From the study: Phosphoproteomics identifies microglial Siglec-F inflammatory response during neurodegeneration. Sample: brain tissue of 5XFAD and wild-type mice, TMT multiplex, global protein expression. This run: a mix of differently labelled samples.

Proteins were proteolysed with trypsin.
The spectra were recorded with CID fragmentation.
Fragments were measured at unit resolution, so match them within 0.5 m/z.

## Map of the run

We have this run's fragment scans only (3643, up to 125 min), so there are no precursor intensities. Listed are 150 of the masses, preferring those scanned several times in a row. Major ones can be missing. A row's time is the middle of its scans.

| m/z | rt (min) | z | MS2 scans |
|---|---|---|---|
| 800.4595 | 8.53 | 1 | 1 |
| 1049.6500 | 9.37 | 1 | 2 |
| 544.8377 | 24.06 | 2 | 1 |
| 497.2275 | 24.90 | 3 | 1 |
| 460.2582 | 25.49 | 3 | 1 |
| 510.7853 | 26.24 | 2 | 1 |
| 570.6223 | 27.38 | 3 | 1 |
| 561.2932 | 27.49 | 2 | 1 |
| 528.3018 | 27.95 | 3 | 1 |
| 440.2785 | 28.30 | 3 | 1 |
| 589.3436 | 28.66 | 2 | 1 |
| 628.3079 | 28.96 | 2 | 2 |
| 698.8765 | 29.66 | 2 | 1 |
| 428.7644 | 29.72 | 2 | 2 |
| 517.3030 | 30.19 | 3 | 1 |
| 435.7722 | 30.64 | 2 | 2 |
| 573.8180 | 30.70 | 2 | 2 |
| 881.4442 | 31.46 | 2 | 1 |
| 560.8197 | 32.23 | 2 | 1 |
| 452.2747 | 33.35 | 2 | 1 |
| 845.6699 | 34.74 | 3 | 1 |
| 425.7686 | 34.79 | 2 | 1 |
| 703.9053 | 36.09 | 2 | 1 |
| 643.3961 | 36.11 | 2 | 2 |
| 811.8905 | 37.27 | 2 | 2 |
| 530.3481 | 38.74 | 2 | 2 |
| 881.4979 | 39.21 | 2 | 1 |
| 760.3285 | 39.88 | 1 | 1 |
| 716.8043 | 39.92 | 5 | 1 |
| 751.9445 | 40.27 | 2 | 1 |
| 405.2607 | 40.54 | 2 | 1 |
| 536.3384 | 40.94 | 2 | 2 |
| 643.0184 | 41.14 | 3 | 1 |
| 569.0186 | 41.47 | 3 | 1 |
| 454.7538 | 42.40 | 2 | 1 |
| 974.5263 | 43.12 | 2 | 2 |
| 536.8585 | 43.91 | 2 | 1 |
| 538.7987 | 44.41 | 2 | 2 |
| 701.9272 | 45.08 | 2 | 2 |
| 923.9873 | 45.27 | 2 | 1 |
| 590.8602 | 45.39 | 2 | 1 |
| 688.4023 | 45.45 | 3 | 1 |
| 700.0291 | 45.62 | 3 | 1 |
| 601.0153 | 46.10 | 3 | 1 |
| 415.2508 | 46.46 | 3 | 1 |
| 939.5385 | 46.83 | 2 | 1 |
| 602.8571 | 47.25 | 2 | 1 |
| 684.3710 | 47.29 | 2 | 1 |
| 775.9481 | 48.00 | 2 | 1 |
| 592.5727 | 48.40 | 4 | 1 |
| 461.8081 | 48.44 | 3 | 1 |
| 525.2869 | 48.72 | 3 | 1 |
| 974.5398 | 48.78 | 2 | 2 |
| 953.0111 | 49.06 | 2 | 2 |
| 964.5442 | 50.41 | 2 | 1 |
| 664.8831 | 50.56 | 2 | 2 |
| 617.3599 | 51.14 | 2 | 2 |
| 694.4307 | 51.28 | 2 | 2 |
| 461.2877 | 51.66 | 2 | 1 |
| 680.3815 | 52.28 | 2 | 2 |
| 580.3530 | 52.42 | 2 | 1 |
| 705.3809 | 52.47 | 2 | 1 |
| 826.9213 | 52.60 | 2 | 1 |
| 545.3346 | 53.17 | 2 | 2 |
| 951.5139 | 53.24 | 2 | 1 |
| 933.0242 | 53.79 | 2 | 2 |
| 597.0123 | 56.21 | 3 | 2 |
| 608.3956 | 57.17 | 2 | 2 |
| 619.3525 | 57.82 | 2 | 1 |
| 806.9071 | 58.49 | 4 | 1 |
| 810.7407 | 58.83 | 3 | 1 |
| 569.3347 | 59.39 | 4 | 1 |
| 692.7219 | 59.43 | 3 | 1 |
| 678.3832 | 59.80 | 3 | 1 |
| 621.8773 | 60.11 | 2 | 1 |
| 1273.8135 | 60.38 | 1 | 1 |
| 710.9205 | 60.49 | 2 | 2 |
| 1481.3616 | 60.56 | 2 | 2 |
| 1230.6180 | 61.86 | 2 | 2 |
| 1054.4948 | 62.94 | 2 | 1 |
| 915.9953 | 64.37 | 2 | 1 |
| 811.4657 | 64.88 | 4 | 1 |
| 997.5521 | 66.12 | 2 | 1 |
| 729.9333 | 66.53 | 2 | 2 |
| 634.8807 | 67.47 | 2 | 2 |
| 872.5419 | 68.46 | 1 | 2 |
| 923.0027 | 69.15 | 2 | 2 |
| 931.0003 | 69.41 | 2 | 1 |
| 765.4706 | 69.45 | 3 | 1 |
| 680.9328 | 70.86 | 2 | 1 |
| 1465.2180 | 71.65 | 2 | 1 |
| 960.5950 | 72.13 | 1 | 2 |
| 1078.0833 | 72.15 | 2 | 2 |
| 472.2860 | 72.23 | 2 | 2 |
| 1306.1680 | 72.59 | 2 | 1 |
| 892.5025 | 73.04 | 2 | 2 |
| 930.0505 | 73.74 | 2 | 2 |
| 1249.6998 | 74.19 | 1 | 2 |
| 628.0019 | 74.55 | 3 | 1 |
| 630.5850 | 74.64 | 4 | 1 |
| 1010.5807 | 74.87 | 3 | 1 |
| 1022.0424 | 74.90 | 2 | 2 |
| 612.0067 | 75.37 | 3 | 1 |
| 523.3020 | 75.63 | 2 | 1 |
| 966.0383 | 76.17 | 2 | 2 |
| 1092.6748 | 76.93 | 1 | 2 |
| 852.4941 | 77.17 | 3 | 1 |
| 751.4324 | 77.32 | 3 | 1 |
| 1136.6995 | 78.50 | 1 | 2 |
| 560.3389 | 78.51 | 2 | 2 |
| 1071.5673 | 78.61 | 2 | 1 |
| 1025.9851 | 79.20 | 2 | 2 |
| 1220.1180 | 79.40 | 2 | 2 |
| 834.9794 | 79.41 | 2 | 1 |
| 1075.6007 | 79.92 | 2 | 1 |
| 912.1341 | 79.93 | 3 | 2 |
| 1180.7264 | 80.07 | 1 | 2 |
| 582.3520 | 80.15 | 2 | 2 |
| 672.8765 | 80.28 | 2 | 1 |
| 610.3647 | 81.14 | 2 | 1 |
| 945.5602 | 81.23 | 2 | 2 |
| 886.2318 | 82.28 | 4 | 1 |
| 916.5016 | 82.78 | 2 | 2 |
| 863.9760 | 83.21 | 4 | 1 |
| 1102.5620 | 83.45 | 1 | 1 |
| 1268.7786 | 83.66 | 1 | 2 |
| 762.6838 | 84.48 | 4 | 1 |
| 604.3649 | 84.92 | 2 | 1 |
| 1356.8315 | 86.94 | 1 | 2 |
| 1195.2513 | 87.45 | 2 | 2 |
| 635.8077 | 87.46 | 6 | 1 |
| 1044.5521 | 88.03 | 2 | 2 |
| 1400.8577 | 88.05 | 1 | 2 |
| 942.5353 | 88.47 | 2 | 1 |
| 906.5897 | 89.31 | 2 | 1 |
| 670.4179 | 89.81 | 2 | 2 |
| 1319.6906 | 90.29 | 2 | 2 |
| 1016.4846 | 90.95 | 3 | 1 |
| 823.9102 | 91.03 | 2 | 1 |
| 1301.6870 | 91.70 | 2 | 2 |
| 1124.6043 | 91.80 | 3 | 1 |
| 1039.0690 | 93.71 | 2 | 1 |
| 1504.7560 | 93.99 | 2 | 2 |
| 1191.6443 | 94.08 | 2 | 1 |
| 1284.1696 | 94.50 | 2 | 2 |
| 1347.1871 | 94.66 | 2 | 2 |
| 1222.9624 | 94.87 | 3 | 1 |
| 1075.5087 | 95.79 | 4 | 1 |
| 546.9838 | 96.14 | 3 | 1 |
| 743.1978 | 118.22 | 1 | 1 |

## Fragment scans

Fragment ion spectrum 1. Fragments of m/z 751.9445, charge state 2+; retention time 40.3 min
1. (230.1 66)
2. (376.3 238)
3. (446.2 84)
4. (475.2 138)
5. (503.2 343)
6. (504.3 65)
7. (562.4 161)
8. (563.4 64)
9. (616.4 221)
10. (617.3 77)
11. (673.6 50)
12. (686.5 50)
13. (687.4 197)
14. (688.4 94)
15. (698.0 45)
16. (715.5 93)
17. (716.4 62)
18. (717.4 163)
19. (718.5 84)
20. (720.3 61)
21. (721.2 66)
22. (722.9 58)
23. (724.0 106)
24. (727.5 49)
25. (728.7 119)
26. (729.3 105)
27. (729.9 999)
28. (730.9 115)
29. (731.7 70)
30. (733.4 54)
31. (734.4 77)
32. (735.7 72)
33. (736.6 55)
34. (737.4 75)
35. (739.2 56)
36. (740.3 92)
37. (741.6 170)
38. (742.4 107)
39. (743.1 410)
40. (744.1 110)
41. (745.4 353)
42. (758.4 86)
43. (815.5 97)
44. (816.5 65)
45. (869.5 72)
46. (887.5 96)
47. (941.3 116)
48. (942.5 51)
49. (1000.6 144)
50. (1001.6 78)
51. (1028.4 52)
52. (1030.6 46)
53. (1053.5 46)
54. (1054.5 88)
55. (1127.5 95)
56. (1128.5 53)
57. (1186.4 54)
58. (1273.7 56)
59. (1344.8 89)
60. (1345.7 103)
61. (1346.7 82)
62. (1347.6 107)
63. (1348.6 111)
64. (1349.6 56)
Peak assignments:
* 743.1 = p-H2O^2
* 745.4 = b(5)
* 503.2 = b(3)
* 376.3 = y(1)
* 616.4 = b(4)
* 717.4 = a(5)
* 562.4 = y(3)
* 1000.6 = y(7)
* 475.2 = a(3) or y(2)
* 887.5 = y(6)
* 1127.5 = b(9)
* 758.4 = y(5)
* 1001.6 = y(7) iso1
* 617.3 = b(4) iso1
* 869.5 = y(6)-H2O
* 504.3 = b(3) iso1
* 563.4 = y(3) iso1
* 1128.5 = b(9) iso1
* 1028.4 = b(8)
Possible sequences:
* [+229.1629]-SGEIEPVSVK[+229.1629] (99%)
From: 10 kDa heat shock protein, mitochondrial (Hspe1, Q64433)

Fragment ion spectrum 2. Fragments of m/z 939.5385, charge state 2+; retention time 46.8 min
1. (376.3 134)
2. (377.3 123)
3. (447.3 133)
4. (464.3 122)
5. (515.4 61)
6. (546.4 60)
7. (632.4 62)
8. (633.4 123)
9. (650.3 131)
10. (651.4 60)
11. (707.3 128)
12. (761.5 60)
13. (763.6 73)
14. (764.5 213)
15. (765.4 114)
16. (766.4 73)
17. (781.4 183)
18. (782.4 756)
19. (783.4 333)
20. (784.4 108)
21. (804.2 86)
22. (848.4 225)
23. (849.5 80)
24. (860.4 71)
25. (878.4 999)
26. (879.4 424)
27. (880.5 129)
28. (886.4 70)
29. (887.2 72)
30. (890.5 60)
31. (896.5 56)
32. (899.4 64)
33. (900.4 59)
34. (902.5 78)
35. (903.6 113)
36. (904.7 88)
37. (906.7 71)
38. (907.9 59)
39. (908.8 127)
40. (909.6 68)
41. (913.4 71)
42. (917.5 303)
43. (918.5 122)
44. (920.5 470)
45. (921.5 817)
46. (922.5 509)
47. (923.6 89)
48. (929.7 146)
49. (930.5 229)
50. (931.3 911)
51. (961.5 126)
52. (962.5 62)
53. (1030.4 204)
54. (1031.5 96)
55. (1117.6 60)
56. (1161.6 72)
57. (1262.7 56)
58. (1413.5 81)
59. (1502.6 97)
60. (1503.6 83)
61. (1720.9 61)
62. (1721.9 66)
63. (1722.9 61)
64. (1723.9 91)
Peak assignments:
* 931.3 = p-NH3^2
* 917.5 = b(7)
* 930.5 = p-H2O^2
* 848.4 = y(6)
* 1030.4 = b(8)
* 376.3 = y(1)
* 447.3 = y(2)
* 961.5 = y(7)
* 633.4 = y(4)
* 918.5 = b(7) iso1
* 1502.6 = b(13)
* 1031.5 = b(8) iso1
* 804.2 = b(6)
* 1503.6 = b(13) iso1
* 1413.5 = b(12)-H2O
* 849.5 = y(6) iso1
* 1161.6 = y(9)
* 899.4 = b(7)-H2O
* 962.5 = y(7) iso1
* 515.4 = b(3)
* 1117.6 = b(9)
* 761.5 = y(5)
* 546.4 = y(3)
* 1262.7 = y(10)
Possible sequences:
* [+229.1629]-GNNTTSLLSQSVAK[+229.1629] (99%)
From: Cytochrome b-c1 complex subunit 2, mitochondrial (Uqcrc2, Q9DB77)

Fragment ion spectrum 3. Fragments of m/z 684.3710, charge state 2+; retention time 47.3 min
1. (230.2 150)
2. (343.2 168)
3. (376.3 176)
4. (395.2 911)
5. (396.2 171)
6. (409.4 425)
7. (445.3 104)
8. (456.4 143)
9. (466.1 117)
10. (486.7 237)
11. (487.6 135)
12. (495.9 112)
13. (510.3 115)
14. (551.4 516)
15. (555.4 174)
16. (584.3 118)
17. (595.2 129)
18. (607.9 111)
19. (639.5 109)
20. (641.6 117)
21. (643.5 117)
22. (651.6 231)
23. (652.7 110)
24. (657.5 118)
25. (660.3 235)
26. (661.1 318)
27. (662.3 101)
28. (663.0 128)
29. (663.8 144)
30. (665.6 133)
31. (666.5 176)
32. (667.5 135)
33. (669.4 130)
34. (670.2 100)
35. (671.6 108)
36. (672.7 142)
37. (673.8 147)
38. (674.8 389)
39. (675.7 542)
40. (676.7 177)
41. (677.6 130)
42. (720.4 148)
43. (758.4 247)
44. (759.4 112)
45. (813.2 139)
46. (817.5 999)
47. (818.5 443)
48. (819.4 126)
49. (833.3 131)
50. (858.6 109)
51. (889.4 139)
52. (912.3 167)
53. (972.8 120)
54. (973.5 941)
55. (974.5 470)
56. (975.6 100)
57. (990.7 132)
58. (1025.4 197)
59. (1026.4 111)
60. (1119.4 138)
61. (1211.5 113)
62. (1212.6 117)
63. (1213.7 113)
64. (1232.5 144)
Peak assignments:
* 973.5 = b(7)
* 395.2 = y(3)
* 675.7 = p-H2O^2
* 974.5 = b(7) iso1
* 1025.4 = y(9)
* 555.4 = b(3)
* 396.2 = y(3) iso1
* 343.2 = b(1)
* 912.3 = y(8)
* 456.4 = b(2)
* 813.2 = y(7)
* 510.3 = y(4)
* 1026.4 = y(9) iso1
* 858.6 = b(6)
Possible sequences:
* [+229.1629]-LLVSSEDYGR (99%)
From: Spectrin alpha chain, non-erythrocytic 1 (Sptan1, P16546)

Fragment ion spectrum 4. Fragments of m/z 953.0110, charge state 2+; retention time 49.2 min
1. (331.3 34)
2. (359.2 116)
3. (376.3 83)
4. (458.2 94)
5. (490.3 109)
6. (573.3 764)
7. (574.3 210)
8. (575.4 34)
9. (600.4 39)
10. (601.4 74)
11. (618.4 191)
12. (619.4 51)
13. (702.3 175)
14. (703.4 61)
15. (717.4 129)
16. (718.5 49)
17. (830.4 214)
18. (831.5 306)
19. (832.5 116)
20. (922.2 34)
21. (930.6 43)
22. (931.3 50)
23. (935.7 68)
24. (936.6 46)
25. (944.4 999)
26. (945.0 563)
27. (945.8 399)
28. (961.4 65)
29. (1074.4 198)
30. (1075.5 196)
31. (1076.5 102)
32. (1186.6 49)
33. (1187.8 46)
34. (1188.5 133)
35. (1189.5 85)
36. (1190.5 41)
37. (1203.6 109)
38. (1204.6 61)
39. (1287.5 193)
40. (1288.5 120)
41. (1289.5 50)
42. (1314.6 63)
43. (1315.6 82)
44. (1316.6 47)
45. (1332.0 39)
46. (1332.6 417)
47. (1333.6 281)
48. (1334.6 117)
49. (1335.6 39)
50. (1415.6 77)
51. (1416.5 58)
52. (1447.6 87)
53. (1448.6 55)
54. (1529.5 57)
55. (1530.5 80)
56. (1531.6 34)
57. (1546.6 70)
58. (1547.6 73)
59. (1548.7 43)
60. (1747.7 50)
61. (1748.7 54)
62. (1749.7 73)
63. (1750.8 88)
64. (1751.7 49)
Peak assignments:
* 573.3 = b(3)
* 1332.6 = y(9)
* 831.5 = y(5)
* 1333.6 = y(9) iso1
* 830.4 = b(5)
* 574.3 = b(3) iso1
* 1074.4 = b(7)
* 1075.5 = y(7)
* 1287.5 = b(9)
* 618.4 = y(3)
* 702.3 = b(4)
* 1188.5 = b(8)
* 717.4 = y(4)
* 1288.5 = b(9) iso1
* 832.5 = y(5) iso1
* 359.2 = b(1)
* 1203.6 = y(8)
* 490.3 = y(2)
* 1076.5 = y(7) iso1
* 458.2 = b(2)
* 1447.6 = y(10)
* 1189.5 = b(8) iso1
* 376.3 = y(1)
* 1315.6 = y(9)-NH3
* 1415.6 = b(10)
* 601.4 = y(3)-NH3
* 961.4 = b(6)
* 1314.6 = y(9)-H2O
* 703.4 = b(4) iso1
* 1204.6 = y(8) iso1
* 1416.5 = b(10) iso1
* 1448.6 = y(10) iso1
* 619.4 = y(3) iso1
* 718.5 = y(4) iso1
* 1186.6 = y(8)-NH3
* 1316.6 = y(9)-NH3 iso1
* 600.4 = y(3)-H2O
* 331.3 = a(1)
Possible sequences:
* [+229.1629]-EVDEQMLNVQNK[+229.1629] (99%)
From: Tubulin beta-4B chain (Tubb4b, P68372) (or a close relative)

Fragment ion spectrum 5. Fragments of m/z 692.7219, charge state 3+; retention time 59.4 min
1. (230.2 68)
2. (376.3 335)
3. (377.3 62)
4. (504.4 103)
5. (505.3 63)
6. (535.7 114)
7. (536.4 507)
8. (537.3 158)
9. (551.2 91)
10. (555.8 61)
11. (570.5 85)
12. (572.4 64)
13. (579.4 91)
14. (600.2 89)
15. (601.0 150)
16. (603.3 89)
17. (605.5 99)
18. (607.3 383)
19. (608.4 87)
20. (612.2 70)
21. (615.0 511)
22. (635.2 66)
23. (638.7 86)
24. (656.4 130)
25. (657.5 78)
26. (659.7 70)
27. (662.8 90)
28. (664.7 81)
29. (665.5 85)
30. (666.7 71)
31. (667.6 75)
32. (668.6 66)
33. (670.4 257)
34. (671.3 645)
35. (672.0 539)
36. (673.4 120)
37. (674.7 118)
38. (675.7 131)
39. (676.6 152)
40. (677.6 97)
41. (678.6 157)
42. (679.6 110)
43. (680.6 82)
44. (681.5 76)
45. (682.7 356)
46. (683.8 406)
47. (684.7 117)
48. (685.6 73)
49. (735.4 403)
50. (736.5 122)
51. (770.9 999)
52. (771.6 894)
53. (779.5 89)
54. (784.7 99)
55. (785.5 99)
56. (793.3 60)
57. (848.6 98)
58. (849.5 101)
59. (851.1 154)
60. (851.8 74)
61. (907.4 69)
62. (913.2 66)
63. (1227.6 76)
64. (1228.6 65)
Peak assignments:
* 770.9 = b(13)^2
* 671.3 = b(11)^2
* 615.0 = b(10)^2
* 536.4 = y(2)
* 735.4 = y(4)
* 607.3 = y(3)
* 376.3 = y(1)
* 537.3 = y(2) iso1
* 851.1 = b(14)^2
* 656.4 = a(4)
* 736.5 = y(4) iso1
* 848.6 = y(5)
* 579.4 = b(9)^2
* 608.4 = y(3) iso1
* 570.5 = b(9)-H2O^2
* 377.3 = y(1) iso1
Possible sequences:
* [+229.1629]-VNQIGSVTEAIQAC[+57.0215]K[+229.1629] (90%)
From: Gamma-enolase (Eno2, P17183)

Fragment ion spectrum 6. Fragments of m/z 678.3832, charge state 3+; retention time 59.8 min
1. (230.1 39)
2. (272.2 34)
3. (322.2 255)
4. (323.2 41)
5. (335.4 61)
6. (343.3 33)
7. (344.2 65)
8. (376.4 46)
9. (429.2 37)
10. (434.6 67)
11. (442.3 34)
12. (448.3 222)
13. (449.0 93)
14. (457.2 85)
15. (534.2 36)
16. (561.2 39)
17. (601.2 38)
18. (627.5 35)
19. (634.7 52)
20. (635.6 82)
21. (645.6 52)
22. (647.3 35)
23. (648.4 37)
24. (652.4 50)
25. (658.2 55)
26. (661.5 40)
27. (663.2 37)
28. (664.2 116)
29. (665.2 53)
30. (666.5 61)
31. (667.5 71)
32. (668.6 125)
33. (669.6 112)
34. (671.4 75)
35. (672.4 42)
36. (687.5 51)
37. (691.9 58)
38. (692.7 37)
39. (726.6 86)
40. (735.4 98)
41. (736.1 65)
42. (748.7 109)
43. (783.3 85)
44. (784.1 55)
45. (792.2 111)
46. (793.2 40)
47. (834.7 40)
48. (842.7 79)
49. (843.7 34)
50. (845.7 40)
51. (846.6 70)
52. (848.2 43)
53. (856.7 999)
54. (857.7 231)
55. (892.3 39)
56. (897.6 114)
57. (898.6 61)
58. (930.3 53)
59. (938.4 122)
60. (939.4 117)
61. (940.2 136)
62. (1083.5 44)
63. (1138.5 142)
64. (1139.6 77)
Peak assignments:
* 856.7 = b(14)^2
* 322.2 = y(2)
* 448.3 = b(6)^2
* 1138.5 = y(10)
* 792.2 = b(13)^2
* 735.4 = b(12)^2
* 726.6 = b(12)-H2O^2
* 1139.6 = y(10) iso1
* 930.3 = b(15)^2
* 647.3 = y(5)-H2O
* 442.3 = b(2)
* 343.3 = b(1)
Possible sequences:
* [+229.1629]-LVARPEPATGFTLEFR (99%)
From: Fascin (Fscn1, Q61553)

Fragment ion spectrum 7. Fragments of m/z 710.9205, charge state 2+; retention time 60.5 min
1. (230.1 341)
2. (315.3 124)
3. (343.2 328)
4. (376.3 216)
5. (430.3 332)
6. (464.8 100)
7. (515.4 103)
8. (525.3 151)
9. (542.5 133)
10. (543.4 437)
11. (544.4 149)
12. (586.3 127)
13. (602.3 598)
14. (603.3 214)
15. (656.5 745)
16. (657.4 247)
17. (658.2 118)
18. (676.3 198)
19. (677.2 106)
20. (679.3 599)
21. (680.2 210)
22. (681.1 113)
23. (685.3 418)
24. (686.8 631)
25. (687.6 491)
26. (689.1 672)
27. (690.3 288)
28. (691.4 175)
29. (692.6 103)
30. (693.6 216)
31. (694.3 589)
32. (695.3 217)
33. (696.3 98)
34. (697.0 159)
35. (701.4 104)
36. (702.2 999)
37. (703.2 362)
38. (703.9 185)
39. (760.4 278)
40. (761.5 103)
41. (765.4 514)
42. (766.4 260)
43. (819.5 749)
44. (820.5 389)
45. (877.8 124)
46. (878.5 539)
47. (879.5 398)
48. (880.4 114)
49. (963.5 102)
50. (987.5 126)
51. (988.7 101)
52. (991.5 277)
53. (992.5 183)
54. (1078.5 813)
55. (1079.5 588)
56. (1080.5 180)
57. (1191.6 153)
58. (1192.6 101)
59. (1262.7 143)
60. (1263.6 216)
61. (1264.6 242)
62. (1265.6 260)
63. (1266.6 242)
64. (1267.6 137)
Peak assignments:
* 702.2 = p-H2O^2
* 1078.5 = y(10)
* 819.5 = b(5)
* 656.5 = b(4)
* 602.3 = y(6)
* 1079.5 = y(10) iso1
* 878.5 = y(8)
* 765.4 = y(7)
* 543.4 = b(3)
* 820.5 = b(5) iso1
* 430.3 = b(2)
* 343.2 = b(1)
* 991.5 = y(9)
* 766.4 = y(7) iso1
* 657.4 = b(4) iso1
* 603.3 = y(6) iso1
* 992.5 = y(9) iso1
* 525.3 = b(3)-H2O
* 544.4 = b(3) iso1
* 987.5 = b(7)
* 315.3 = a(1)
* 515.4 = a(3)
* 988.7 = b(7) iso1
Possible sequences:
* [+229.1629]-LSILYPATTGR (99%)
From: Peroxiredoxin-6 (Prdx6, O08709)

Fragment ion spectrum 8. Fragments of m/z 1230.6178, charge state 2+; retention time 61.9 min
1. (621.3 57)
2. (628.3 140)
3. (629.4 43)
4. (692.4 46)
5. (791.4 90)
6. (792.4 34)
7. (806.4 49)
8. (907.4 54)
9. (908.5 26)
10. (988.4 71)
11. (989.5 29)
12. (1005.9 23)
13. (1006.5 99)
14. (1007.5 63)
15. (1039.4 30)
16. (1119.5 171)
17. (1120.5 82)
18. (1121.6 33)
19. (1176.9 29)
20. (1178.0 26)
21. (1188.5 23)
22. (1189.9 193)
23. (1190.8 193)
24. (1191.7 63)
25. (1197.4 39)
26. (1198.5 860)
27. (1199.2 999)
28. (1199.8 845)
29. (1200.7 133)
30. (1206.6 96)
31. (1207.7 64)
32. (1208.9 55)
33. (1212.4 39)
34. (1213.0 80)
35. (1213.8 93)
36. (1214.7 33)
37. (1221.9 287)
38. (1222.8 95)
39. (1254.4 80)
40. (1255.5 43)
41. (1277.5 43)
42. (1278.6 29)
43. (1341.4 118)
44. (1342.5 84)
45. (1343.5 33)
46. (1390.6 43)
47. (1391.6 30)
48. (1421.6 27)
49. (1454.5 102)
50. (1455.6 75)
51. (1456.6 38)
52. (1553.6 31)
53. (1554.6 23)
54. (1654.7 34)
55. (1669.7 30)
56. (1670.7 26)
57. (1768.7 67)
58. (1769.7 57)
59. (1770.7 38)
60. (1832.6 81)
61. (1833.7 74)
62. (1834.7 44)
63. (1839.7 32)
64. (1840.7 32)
Peak assignments:
* 1119.5 = b(8)
* 628.3 = y(6)
* 1341.4 = y(13)
* 1454.5 = y(14)
* 1006.5 = b(7)
* 1206.6 = b(9)
* 791.4 = y(7)
* 1342.5 = y(13) iso1
* 1120.5 = b(8) iso1
* 1832.6 = b(15)
* 1254.4 = y(12)
* 1455.6 = y(14) iso1
* 1833.7 = b(15) iso1
* 988.4 = b(7)-H2O
* 1768.7 = y(17)
* 1207.7 = b(9) iso1
* 1007.5 = b(7) iso1
* 1769.7 = y(17) iso1
* 621.3 = b(3)
* 907.4 = b(6)
* 806.4 = b(5)
* 692.4 = b(4)
* 1255.5 = y(12) iso1
* 629.4 = y(6) iso1
* 1197.4 = y(11)
* 1654.7 = y(16)
* 792.4 = y(7) iso1
* 1839.7 = y(18)
* 1840.7 = y(18) iso1
* 1553.6 = y(15)
* 1039.4 = y(9)
* 1669.7 = b(14)
* 1421.6 = b(12)
* 908.5 = b(6) iso1
* 1670.7 = b(14) iso1
* 1188.5 = b(9)-H2O
* 1554.6 = y(15) iso1
Possible sequences:
* [+229.1629]-DLYANTVLSGGTTM[+15.9949]YPGIADR (50%)
* [+229.1629]-DLYANTVLSGGTTM[+15.9949]YPGLADR (50%)
From: Actin, cytoplasmic 2 (Actg1, P63260) (or a close relative)

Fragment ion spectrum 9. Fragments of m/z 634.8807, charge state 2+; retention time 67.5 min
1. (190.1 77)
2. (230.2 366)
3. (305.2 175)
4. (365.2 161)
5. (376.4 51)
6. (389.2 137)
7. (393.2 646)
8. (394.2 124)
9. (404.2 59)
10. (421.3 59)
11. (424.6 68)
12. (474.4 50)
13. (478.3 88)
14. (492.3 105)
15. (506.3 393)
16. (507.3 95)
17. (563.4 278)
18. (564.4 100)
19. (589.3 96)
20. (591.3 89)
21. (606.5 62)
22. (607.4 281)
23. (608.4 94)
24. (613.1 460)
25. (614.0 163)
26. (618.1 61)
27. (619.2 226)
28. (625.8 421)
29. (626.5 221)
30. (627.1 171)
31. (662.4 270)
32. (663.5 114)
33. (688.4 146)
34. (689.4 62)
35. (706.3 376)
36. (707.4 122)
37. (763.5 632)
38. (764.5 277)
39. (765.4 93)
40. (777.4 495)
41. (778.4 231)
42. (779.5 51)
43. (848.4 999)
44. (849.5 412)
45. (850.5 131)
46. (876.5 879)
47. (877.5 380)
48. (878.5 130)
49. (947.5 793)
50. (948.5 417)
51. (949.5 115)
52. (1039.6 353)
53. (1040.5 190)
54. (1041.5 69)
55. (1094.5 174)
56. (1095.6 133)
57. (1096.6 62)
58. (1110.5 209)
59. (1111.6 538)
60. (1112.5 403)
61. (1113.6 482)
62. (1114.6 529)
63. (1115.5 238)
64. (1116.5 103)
Peak assignments:
* 848.4 = b(6)
* 876.5 = y(8)
* 947.5 = b(7)
* 393.2 = b(1)
* 763.5 = y(7)
* 777.4 = b(5)
* 625.8 = p-H2O^2
* 948.5 = b(7) iso1
* 849.5 = b(6) iso1
* 506.3 = b(2)
* 877.5 = y(8) iso1
* 706.3 = b(4)
* 607.4 = b(3)
* 563.4 = y(5)
* 764.5 = y(7) iso1
* 662.4 = y(6)
* 778.4 = b(5) iso1
* 305.2 = y(2)-NH3
* 1094.5 = b(8)
* 365.2 = a(1)
* 688.4 = b(4)-H2O
* 1095.6 = b(8) iso1
* 394.2 = b(1) iso1
* 707.4 = b(4) iso1
* 663.5 = y(6) iso1
* 492.3 = y(4)
* 564.4 = y(5) iso1
* 589.3 = b(3)-H2O
* 507.3 = b(2) iso1
* 608.4 = b(3) iso1
* 478.3 = a(2)
* 689.4 = b(4)-H2O iso1
* 421.3 = y(3)
* 404.2 = y(3)-NH3
Possible sequences:
* [+229.1629]-YLTVAAVFR (99%)
From: Tubulin beta-4A chain (Tubb4a, Q9D6F9) (or a close relative)

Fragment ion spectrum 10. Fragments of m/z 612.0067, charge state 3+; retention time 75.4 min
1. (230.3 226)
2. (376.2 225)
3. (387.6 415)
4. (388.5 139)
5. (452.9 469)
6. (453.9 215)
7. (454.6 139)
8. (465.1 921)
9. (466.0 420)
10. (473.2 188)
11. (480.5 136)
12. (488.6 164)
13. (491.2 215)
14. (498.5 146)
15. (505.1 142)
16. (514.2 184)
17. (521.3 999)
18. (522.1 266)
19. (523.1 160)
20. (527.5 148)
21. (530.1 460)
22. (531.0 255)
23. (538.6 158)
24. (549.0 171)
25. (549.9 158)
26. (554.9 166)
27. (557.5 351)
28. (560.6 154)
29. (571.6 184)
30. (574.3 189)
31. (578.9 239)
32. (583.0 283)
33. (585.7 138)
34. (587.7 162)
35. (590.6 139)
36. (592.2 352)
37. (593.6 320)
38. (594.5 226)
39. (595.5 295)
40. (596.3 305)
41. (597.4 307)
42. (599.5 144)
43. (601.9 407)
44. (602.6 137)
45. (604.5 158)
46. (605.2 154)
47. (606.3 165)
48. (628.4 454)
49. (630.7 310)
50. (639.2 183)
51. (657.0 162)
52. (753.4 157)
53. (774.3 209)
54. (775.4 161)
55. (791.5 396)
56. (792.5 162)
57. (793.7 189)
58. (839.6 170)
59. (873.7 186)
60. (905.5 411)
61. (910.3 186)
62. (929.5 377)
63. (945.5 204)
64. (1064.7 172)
Peak assignments:
* 521.3 = b(7)-H2O^2
* 465.1 = y(9)^2
* 530.1 = b(7)^2
* 628.4 = y(6)
* 905.5 = b(5)
* 929.5 = y(9)
* 557.5 = y(5)
* 774.3 = b(4)
* 606.3 = p-H2O^3
* 604.5 = y(11)^2
Possible sequences:
* [+229.1629]-LHFFMPGFAPLTAR (99%)
From: Tubulin beta-3 chain (Tubb3, Q9ERD7) (or a close relative)

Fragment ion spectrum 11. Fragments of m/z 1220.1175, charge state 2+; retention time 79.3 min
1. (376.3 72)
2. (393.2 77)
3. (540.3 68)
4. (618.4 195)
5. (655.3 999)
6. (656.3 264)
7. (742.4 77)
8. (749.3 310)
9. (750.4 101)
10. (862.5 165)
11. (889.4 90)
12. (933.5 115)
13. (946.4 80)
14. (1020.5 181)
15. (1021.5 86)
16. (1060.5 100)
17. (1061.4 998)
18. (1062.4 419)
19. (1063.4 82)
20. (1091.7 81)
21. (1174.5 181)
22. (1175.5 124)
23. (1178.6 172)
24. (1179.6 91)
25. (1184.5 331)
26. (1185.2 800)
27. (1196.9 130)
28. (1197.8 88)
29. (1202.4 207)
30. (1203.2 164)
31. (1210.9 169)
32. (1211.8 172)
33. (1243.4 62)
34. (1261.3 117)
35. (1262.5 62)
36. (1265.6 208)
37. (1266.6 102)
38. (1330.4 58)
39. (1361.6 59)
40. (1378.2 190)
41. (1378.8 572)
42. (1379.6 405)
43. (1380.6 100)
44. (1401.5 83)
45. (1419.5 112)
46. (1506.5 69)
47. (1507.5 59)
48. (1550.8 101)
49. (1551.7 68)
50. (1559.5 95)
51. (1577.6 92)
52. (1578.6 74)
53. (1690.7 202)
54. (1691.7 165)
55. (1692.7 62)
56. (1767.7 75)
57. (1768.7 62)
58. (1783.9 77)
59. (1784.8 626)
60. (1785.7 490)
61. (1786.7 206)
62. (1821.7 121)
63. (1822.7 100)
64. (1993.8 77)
Peak assignments:
* 655.3 = b(3)
* 1061.4 = b(7)
* 1784.8 = y(16)
* 1378.8 = y(12)
* 1785.7 = y(16) iso1
* 1062.4 = b(7) iso1
* 1379.6 = y(12) iso1
* 749.3 = y(5)
* 656.3 = b(3) iso1
* 1265.6 = y(11)
* 1690.7 = b(14)
* 618.4 = y(4)
* 1174.5 = b(8)
* 1020.5 = y(8)
* 1178.6 = y(10)
* 1210.9 = p-H2O^2
* 862.5 = y(6)
* 1691.7 = b(14) iso1
* 1175.5 = b(8) iso1
* 1821.7 = b(15)
* 933.5 = y(7)
* 1419.5 = b(11)
* 1266.6 = y(11) iso1
* 1550.8 = y(14)
* 750.4 = y(5) iso1
* 1822.7 = b(15) iso1
* 1577.6 = b(13)
* 1179.6 = y(10) iso1
* 889.4 = b(5)
* 1021.5 = y(8) iso1
* 1401.5 = b(11)-H2O
* 1091.7 = y(9)
* 946.4 = b(6)
* 393.2 = b(1)
* 742.4 = b(4)
* 1767.7 = y(16)-NH3
* 1578.6 = b(13) iso1
* 376.3 = y(1)
* 1506.5 = b(12)
* 540.3 = b(2)
* 1551.7 = y(14) iso1
* 1768.7 = y(16)-NH3 iso1
* 1243.4 = b(9)-H2O
* 1507.5 = b(12) iso1
* 1361.6 = y(12)-NH3
Possible sequences:
* [+229.1629]-YFDSFGDLSSASAIMGNAK[+229.1629] (99%)
From: Beta-globin (Hbb-bs, A8DUK4)

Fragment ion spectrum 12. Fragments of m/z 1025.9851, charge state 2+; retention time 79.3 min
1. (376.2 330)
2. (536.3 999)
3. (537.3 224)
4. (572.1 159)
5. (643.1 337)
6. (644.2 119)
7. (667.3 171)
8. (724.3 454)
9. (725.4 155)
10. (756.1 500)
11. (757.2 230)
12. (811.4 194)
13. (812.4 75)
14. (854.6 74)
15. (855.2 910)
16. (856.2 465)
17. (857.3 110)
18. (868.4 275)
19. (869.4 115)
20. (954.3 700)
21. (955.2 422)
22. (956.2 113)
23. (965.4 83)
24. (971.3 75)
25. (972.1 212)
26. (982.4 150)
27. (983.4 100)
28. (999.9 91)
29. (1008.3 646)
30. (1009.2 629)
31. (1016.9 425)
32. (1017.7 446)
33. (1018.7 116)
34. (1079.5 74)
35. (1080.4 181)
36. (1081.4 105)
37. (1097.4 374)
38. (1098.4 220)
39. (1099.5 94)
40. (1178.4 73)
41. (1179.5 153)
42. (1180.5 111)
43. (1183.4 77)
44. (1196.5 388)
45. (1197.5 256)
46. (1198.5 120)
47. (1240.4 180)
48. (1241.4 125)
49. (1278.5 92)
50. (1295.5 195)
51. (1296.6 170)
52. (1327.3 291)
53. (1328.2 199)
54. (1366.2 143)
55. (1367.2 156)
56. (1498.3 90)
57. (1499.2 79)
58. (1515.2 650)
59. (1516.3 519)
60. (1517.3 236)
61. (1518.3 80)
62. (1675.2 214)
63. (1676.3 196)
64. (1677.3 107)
Peak assignments:
* 536.3 = y(2)
* 855.2 = b(8)
* 954.3 = b(9)
* 756.1 = b(7)
* 856.2 = b(8) iso1
* 724.3 = y(4)
* 1017.7 = p-NH3^2
* 1016.9 = p-H2O^2
* 955.2 = b(9) iso1
* 1196.5 = y(9)
* 1097.4 = y(8)
* 643.1 = b(6)
* 376.2 = y(1)
* 1327.3 = b(13)
* 868.4 = y(6)
* 1197.5 = y(9) iso1
* 757.2 = b(7) iso1
* 537.3 = y(2) iso1
* 1098.4 = y(8) iso1
* 1328.2 = b(13) iso1
* 1295.5 = y(10)
* 811.4 = y(5)
* 1080.4 = y(8)-NH3
* 1240.4 = b(12)
* 667.3 = y(3)
* 1296.6 = y(10) iso1
* 572.1 = b(5)
* 725.4 = y(4) iso1
* 982.4 = y(7)
* 1241.4 = b(12) iso1
* 644.2 = b(6) iso1
* 869.4 = y(6) iso1
* 1081.4 = y(8)-NH3 iso1
* 983.4 = y(7) iso1
* 1278.5 = y(10)-NH3
* 965.4 = y(7)-NH3
* 1183.4 = b(11)
* 812.4 = y(5) iso1
* 1079.5 = y(8)-H2O
* 1178.4 = y(9)-H2O
Possible sequences:
* [+42.0106]-DDDIAALVVDNGSGMC[+57.0215]K[+229.1629] (99%)
From: Actin, cytoplasmic 1 (Actb, P60710)

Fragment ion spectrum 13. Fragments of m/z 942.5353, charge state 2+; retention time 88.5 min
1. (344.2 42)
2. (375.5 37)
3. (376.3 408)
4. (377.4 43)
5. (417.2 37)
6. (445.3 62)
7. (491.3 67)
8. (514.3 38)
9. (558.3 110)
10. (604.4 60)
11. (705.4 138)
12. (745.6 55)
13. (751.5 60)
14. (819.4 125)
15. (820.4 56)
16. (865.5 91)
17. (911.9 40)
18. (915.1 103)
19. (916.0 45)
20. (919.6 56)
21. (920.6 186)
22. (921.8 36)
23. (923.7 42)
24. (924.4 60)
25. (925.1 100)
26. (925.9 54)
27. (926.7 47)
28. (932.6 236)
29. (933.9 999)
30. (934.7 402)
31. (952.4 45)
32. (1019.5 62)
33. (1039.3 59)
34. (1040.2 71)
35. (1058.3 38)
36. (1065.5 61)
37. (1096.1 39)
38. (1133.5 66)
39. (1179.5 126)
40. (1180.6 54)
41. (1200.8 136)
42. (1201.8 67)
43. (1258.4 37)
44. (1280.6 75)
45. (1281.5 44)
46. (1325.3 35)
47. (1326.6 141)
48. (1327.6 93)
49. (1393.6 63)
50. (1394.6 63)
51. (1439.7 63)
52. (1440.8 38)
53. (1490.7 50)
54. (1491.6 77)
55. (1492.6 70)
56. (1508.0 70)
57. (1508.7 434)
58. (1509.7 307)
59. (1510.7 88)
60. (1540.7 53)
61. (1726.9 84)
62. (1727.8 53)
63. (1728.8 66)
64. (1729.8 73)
Peak assignments:
* 933.9 = p-H2O^2
* 1508.7 = b(11)
* 376.3 = y(1)
* 1509.7 = b(11) iso1
* 932.6 = b(6)
* 1326.6 = y(9)
* 705.4 = b(4)
* 1179.5 = y(8)
* 819.4 = b(5)
* 558.3 = b(3)
* 1327.6 = y(9) iso1
* 865.5 = y(5)
* 1280.6 = b(9)
* 491.3 = y(2)
* 1133.5 = b(8)
* 1394.6 = b(10) iso1
* 1393.6 = b(10)
* 1439.7 = y(10)
* 1019.5 = b(7)
* 445.3 = b(2)
* 1065.5 = y(7)
* 604.4 = y(3)
* 751.5 = y(4)
* 820.4 = b(5) iso1
* 1180.6 = y(8) iso1
* 1490.7 = b(11)-H2O
* 952.4 = y(6)
* 1281.5 = b(9) iso1
* 377.4 = y(1) iso1
* 344.2 = b(1)
* 1440.8 = y(10) iso1
* 417.2 = a(2)
Possible sequences:
* [+229.1629]-NTLFNLSNFLDK[+229.1629] (99%)
From: Clathrin coat assembly protein AP180 (Snap91, Q61548) (or a close relative)

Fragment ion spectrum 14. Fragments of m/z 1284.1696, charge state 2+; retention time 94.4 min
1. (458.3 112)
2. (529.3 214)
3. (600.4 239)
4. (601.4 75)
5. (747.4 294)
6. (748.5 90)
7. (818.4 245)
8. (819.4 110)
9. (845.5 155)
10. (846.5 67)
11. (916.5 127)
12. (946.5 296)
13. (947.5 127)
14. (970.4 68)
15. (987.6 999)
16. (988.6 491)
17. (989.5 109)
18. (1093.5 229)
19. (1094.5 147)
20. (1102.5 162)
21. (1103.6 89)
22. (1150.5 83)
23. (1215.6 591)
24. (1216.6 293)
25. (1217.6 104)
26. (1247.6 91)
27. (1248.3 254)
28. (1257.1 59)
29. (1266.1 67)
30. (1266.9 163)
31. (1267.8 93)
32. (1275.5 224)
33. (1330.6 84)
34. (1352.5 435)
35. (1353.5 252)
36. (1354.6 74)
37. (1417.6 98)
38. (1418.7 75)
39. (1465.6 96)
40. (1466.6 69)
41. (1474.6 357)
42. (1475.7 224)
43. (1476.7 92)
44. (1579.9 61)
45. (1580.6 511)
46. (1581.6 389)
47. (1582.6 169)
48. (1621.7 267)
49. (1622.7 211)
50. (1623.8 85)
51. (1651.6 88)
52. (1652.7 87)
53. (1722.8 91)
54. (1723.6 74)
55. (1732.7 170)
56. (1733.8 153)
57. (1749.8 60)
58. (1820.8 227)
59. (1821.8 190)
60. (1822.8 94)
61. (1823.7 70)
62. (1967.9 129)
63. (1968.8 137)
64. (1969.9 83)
Peak assignments:
* 987.6 = y(9)
* 1215.6 = y(11)
* 1580.6 = b(13)
* 988.6 = y(9) iso1
* 1352.5 = b(11)
* 1581.6 = b(13) iso1
* 1474.6 = y(14)
* 946.5 = b(7)
* 747.4 = b(5)
* 1216.6 = y(11) iso1
* 1621.7 = y(15)
* 1353.5 = b(11) iso1
* 818.4 = b(6)
* 600.4 = b(4)
* 1093.5 = b(8)
* 1820.8 = y(17)
* 1475.7 = y(14) iso1
* 529.3 = b(3)
* 1622.7 = y(15) iso1
* 1821.8 = y(17) iso1
* 1732.7 = y(16)-NH3
* 1102.5 = y(10)
* 845.5 = y(7)
* 1733.8 = y(16)-NH3 iso1
* 1094.5 = b(8) iso1
* 1968.8 = y(18) iso1
* 1967.9 = y(18)
* 947.5 = b(7) iso1
* 916.5 = y(8)
* 458.3 = b(2)
* 819.4 = b(6) iso1
* 1417.6 = y(13)
* 1465.6 = b(12)
* 1722.8 = b(15)
* 748.5 = b(5) iso1
* 1103.6 = y(10) iso1
* 1651.6 = b(14)
* 1652.7 = b(14) iso1
* 1330.6 = y(12)
* 1150.5 = b(9)
* 601.4 = b(4) iso1
* 1418.7 = y(13) iso1
* 1723.6 = b(15) iso1
* 1466.6 = b(12) iso1
* 970.4 = y(9)-NH3
* 846.5 = y(7) iso1
* 1749.8 = y(16)
Possible sequences:
* [+229.1629]-EVAAFAQFGSDLDAATQQLLSR (99%)
From: ATP synthase F(1) complex subunit alpha, mitochondrial (Atp5f1a, Q03265)

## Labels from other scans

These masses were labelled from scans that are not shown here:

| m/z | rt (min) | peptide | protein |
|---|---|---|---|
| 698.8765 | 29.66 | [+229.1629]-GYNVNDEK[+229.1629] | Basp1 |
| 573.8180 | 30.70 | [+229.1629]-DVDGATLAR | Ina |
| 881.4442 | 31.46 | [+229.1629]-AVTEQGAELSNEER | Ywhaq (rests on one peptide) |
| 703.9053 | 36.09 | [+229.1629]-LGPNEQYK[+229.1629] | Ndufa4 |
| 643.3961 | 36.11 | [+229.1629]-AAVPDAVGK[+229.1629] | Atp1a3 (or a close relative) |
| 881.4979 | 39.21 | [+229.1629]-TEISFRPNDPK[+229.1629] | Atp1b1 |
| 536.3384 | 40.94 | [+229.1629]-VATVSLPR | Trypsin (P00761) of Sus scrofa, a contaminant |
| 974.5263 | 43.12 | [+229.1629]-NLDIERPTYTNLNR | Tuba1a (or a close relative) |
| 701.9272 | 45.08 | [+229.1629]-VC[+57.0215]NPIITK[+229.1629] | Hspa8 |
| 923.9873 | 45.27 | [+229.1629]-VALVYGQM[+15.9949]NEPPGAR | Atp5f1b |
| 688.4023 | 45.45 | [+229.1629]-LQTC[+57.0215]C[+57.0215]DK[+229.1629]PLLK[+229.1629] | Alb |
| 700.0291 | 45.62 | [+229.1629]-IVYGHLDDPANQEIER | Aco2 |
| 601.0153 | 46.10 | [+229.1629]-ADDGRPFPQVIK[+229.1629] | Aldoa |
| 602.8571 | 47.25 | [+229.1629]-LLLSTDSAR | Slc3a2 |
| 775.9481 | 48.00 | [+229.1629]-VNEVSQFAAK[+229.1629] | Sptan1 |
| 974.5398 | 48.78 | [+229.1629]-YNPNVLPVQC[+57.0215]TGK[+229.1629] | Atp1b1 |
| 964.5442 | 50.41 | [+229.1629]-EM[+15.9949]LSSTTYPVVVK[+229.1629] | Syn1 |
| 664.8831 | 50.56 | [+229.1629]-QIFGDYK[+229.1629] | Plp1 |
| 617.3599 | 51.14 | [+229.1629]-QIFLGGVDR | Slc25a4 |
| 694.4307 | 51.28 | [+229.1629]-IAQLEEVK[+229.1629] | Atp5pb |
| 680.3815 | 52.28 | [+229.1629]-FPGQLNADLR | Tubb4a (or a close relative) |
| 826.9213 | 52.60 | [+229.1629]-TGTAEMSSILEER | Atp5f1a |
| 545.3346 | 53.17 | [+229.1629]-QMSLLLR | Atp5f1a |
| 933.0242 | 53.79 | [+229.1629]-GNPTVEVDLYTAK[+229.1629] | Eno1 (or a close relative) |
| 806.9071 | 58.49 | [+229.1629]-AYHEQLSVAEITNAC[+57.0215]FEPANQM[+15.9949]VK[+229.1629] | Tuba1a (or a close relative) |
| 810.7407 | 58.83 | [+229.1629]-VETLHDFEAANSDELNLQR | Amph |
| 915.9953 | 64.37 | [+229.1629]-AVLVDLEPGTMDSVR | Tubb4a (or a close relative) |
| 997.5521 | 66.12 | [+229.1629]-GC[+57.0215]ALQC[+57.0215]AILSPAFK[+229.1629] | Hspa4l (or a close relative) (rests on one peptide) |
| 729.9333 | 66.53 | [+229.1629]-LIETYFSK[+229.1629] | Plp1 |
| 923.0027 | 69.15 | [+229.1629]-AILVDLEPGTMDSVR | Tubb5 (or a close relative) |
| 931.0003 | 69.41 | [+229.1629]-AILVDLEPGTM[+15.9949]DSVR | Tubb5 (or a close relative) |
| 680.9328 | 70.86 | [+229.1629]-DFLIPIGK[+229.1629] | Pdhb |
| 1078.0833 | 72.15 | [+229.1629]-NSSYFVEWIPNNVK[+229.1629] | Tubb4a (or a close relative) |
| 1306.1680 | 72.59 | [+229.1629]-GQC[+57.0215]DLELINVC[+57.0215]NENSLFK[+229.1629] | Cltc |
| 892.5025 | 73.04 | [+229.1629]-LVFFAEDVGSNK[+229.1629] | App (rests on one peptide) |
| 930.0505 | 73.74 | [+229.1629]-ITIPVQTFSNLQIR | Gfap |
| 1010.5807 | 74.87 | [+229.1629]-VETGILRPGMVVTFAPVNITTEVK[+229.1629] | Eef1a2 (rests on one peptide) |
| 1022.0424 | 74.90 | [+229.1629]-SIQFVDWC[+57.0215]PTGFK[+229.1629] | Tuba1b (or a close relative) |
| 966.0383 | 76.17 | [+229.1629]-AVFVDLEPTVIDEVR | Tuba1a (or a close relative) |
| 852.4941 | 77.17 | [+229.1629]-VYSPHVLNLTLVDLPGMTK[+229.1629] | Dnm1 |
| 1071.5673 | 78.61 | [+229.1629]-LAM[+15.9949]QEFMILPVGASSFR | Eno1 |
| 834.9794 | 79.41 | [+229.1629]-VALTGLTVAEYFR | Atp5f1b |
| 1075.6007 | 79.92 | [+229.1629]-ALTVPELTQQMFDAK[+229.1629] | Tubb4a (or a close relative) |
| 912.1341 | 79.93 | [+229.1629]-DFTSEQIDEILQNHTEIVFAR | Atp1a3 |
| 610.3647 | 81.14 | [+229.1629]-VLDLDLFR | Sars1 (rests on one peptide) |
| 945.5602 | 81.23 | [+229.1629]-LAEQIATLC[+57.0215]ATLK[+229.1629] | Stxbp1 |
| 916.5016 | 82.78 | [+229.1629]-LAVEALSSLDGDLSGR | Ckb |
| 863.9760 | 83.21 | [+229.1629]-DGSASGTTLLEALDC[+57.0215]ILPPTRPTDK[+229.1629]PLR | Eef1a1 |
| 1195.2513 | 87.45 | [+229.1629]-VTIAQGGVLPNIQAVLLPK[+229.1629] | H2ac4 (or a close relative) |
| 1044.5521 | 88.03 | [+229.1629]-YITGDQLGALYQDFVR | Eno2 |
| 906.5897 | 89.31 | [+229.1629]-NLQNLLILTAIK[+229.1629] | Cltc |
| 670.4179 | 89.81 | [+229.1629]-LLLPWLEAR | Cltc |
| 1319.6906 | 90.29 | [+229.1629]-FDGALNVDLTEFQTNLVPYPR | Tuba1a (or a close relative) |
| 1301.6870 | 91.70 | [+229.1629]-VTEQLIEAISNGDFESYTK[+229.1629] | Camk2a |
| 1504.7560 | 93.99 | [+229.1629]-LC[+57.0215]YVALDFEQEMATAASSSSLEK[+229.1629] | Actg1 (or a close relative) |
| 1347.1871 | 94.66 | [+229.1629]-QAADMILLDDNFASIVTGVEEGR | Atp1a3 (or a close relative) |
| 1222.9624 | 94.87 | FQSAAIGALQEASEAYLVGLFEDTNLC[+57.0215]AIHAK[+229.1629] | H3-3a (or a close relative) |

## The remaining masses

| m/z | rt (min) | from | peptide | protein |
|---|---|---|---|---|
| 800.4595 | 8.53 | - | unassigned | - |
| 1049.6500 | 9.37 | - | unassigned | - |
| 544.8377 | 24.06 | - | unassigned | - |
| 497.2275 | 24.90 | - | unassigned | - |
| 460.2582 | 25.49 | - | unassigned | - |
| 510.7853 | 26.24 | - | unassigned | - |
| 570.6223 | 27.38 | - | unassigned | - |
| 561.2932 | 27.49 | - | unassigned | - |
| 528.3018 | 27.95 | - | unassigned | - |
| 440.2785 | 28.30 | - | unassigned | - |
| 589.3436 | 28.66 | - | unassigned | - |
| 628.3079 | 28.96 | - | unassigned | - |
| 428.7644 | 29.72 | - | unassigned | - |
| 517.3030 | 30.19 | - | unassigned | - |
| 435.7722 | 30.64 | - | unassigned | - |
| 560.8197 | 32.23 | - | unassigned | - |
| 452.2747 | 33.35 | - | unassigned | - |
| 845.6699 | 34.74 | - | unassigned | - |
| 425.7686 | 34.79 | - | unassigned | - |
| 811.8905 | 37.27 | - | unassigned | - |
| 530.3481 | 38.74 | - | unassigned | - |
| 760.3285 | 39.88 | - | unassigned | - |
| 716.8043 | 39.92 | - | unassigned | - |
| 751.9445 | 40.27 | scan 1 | [+229.1629]-SGEIEPVSVK[+229.1629] | Hspe1 |
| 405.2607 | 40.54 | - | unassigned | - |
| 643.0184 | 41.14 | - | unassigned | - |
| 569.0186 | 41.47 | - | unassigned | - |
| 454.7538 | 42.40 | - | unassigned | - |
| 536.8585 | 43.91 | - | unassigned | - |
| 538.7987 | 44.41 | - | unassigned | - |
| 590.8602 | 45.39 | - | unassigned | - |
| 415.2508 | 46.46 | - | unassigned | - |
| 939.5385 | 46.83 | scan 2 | [+229.1629]-GNNTTSLLSQSVAK[+229.1629] | Uqcrc2 |
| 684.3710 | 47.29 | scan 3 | [+229.1629]-LLVSSEDYGR | Sptan1 |
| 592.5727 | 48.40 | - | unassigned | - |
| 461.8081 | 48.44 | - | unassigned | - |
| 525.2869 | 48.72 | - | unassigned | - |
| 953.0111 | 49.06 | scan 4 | [+229.1629]-EVDEQMLNVQNK[+229.1629] | Tubb4b (or a close relative) |
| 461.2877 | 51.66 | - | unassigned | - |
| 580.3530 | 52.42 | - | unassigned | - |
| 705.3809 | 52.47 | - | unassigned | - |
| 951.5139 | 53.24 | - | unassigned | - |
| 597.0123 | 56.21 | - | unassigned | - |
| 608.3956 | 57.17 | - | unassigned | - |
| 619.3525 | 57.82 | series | probably a PEG-type polymer or detergent, one of a series with steps of C2H4O | - |
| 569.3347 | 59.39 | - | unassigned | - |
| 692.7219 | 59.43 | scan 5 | [+229.1629]-VNQIGSVTEAIQAC[+57.0215]K[+229.1629] | Eno2 |
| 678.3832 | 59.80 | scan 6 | [+229.1629]-LVARPEPATGFTLEFR | Fscn1 |
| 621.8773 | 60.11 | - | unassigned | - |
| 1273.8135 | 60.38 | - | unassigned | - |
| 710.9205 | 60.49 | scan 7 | [+229.1629]-LSILYPATTGR | Prdx6 |
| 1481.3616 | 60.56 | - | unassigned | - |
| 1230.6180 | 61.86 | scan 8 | [+229.1629]-DLYANTVLSGGTTM[+15.9949]YPGIADR (I or L uncertain) | Actg1 (or a close relative) |
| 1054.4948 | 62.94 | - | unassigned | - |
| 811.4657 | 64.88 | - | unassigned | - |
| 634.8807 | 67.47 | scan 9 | [+229.1629]-YLTVAAVFR | Tubb4a (or a close relative) |
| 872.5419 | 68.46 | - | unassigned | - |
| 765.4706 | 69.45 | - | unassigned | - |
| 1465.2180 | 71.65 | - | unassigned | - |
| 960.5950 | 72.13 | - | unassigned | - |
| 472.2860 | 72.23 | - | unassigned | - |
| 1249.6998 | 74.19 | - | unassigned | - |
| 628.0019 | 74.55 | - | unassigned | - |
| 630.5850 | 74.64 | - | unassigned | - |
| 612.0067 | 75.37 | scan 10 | [+229.1629]-LHFFMPGFAPLTAR | Tubb3 (or a close relative) |
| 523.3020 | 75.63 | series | probably a PEG-type polymer or detergent, one of a series with steps of C2H4O | - |
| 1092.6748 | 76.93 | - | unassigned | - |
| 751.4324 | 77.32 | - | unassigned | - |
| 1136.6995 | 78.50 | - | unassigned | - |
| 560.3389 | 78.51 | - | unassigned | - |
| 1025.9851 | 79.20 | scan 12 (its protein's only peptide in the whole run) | [+42.0106]-DDDIAALVVDNGSGMC[+57.0215]K[+229.1629] | Actb (rests on one peptide) |
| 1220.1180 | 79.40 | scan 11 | [+229.1629]-YFDSFGDLSSASAIMGNAK[+229.1629] | Hbb-bs |
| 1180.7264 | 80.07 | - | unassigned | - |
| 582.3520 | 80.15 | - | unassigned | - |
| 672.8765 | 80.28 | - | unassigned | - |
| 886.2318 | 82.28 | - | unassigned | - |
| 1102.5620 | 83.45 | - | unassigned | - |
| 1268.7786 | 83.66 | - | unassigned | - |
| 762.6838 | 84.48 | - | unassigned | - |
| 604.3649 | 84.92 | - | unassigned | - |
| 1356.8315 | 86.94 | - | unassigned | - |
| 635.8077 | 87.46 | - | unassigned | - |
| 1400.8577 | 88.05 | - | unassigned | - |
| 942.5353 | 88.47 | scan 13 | [+229.1629]-NTLFNLSNFLDK[+229.1629] | Snap91 (or a close relative) |
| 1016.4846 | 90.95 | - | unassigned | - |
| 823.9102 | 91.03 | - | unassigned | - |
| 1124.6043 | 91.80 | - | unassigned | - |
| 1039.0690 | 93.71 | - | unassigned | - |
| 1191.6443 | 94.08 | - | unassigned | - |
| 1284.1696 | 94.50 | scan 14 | [+229.1629]-EVAAFAQFGSDLDAATQQLLSR | Atp5f1a |
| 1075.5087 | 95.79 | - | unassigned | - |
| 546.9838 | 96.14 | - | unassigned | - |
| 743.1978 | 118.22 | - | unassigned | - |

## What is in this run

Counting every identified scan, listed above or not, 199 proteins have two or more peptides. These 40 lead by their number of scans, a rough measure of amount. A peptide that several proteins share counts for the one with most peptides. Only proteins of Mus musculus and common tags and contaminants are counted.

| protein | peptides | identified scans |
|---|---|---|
| Tubulin beta-4A chain (Tubb4a, Q9D6F9) | 24 | 46 |
| Tubulin alpha-1A chain (Tuba1a, P68369) (or a close relative) | 18 | 38 |
| Sodium/potassium-transporting ATPase subunit alpha-3 (Atp1a3, Q6PIC6) | 27 | 36 |
| Actin, cytoplasmic 2 (Actg1, P63260) | 17 | 36 |
| Spectrin alpha chain, non-erythrocytic 1 (Sptan1, P16546) | 33 | 33 |
| Clathrin heavy chain 1 (Cltc, Q68FD5) | 28 | 31 |
| Dihydropyrimidinase-related protein 2 (Dpysl2, O08553) | 18 | 26 |
| ATP synthase F(1) complex catalytic subunit beta, mitochondrial (Atp5f1b, P56480) | 17 | 26 |
| Dynamin-1 (Dnm1, P39053) | 20 | 24 |
| Alpha-enolase (Eno1, P17182) | 14 | 24 |
| ATP synthase F(1) complex subunit alpha, mitochondrial (Atp5f1a, Q03265) | 17 | 23 |
| Heat shock cognate 71 kDa protein (Hspa8, P63017) | 19 | 22 |
| Creatine kinase B-type (Ckb, Q04447) | 14 | 22 |
| Syntaxin-binding protein 1 (Stxbp1, O08599) | 17 | 20 |
| Malate dehydrogenase, mitochondrial (Mdh2, P08249) | 15 | 20 |
| Glyceraldehyde-3-phosphate dehydrogenase (Gapdh, P16858) | 11 | 18 |
| Spectrin beta chain, non-erythrocytic 1 (Sptbn1, Q62261) | 16 | 17 |
| Fructose-bisphosphate aldolase A (Aldoa, P05064) | 14 | 16 |
| Gamma-enolase (Eno2, P17183) | 10 | 16 |
| Aconitate hydratase, mitochondrial (Aco2, Q99KI0) | 14 | 15 |
| Pyruvate kinase PKM (Pkm, P52480) | 14 | 15 |
| ADP/ATP translocase 1 (Slc25a4, P48962) | 11 | 15 |
| 14-3-3 protein zeta/delta (Ywhaz, P63101) | 12 | 14 |
| Guanine nucleotide-binding protein G(o) subunit alpha (Gnao1, P18872) | 11 | 14 |
| Vesicle-fusing ATPase (Nsf, P46460) | 13 | 13 |
| Beta-globin (Hbb-bs, A8DUK4) | 8 | 12 |
| Heat shock protein HSP 90-beta (Hsp90ab1, P11499) | 11 | 11 |
| Glial fibrillary acidic protein (Gfap, P03995) | 10 | 11 |
| Rab GDP dissociation inhibitor alpha (Gdi1, P50396) | 9 | 11 |
| Tubulin beta-4B chain (Tubb4b, P68372) | 6 | 11 |
| 2',3'-cyclic-nucleotide 3'-phosphodiesterase (Cnp, P16330) | 10 | 10 |
| Non-selective voltage-gated ion channel VDAC1 (Vdac1, Q60932) | 8 | 10 |
| Alpha-internexin (Ina, P46660) | 8 | 10 |
| Calcium/calmodulin-dependent protein kinase type II subunit alpha (Camk2a, P11798) | 8 | 10 |
| Fructose-bisphosphate aldolase C (Aldoc, P05063) | 7 | 10 |
| Cofilin-1 (Cfl1, P18760) | 6 | 10 |
| Excitatory amino acid transporter 2 (Slc1a2, P43006) | 6 | 10 |
| Tubulin beta-5 chain (Tubb5, P99024) | 5 | 10 |
| Histone H2B type 1-C/E/G (H2bc4, Q6ZWY9) (or a close relative) | 4 | 10 |
| Aspartate aminotransferase, cytoplasmic (Got1, P05201) | 9 | 9 |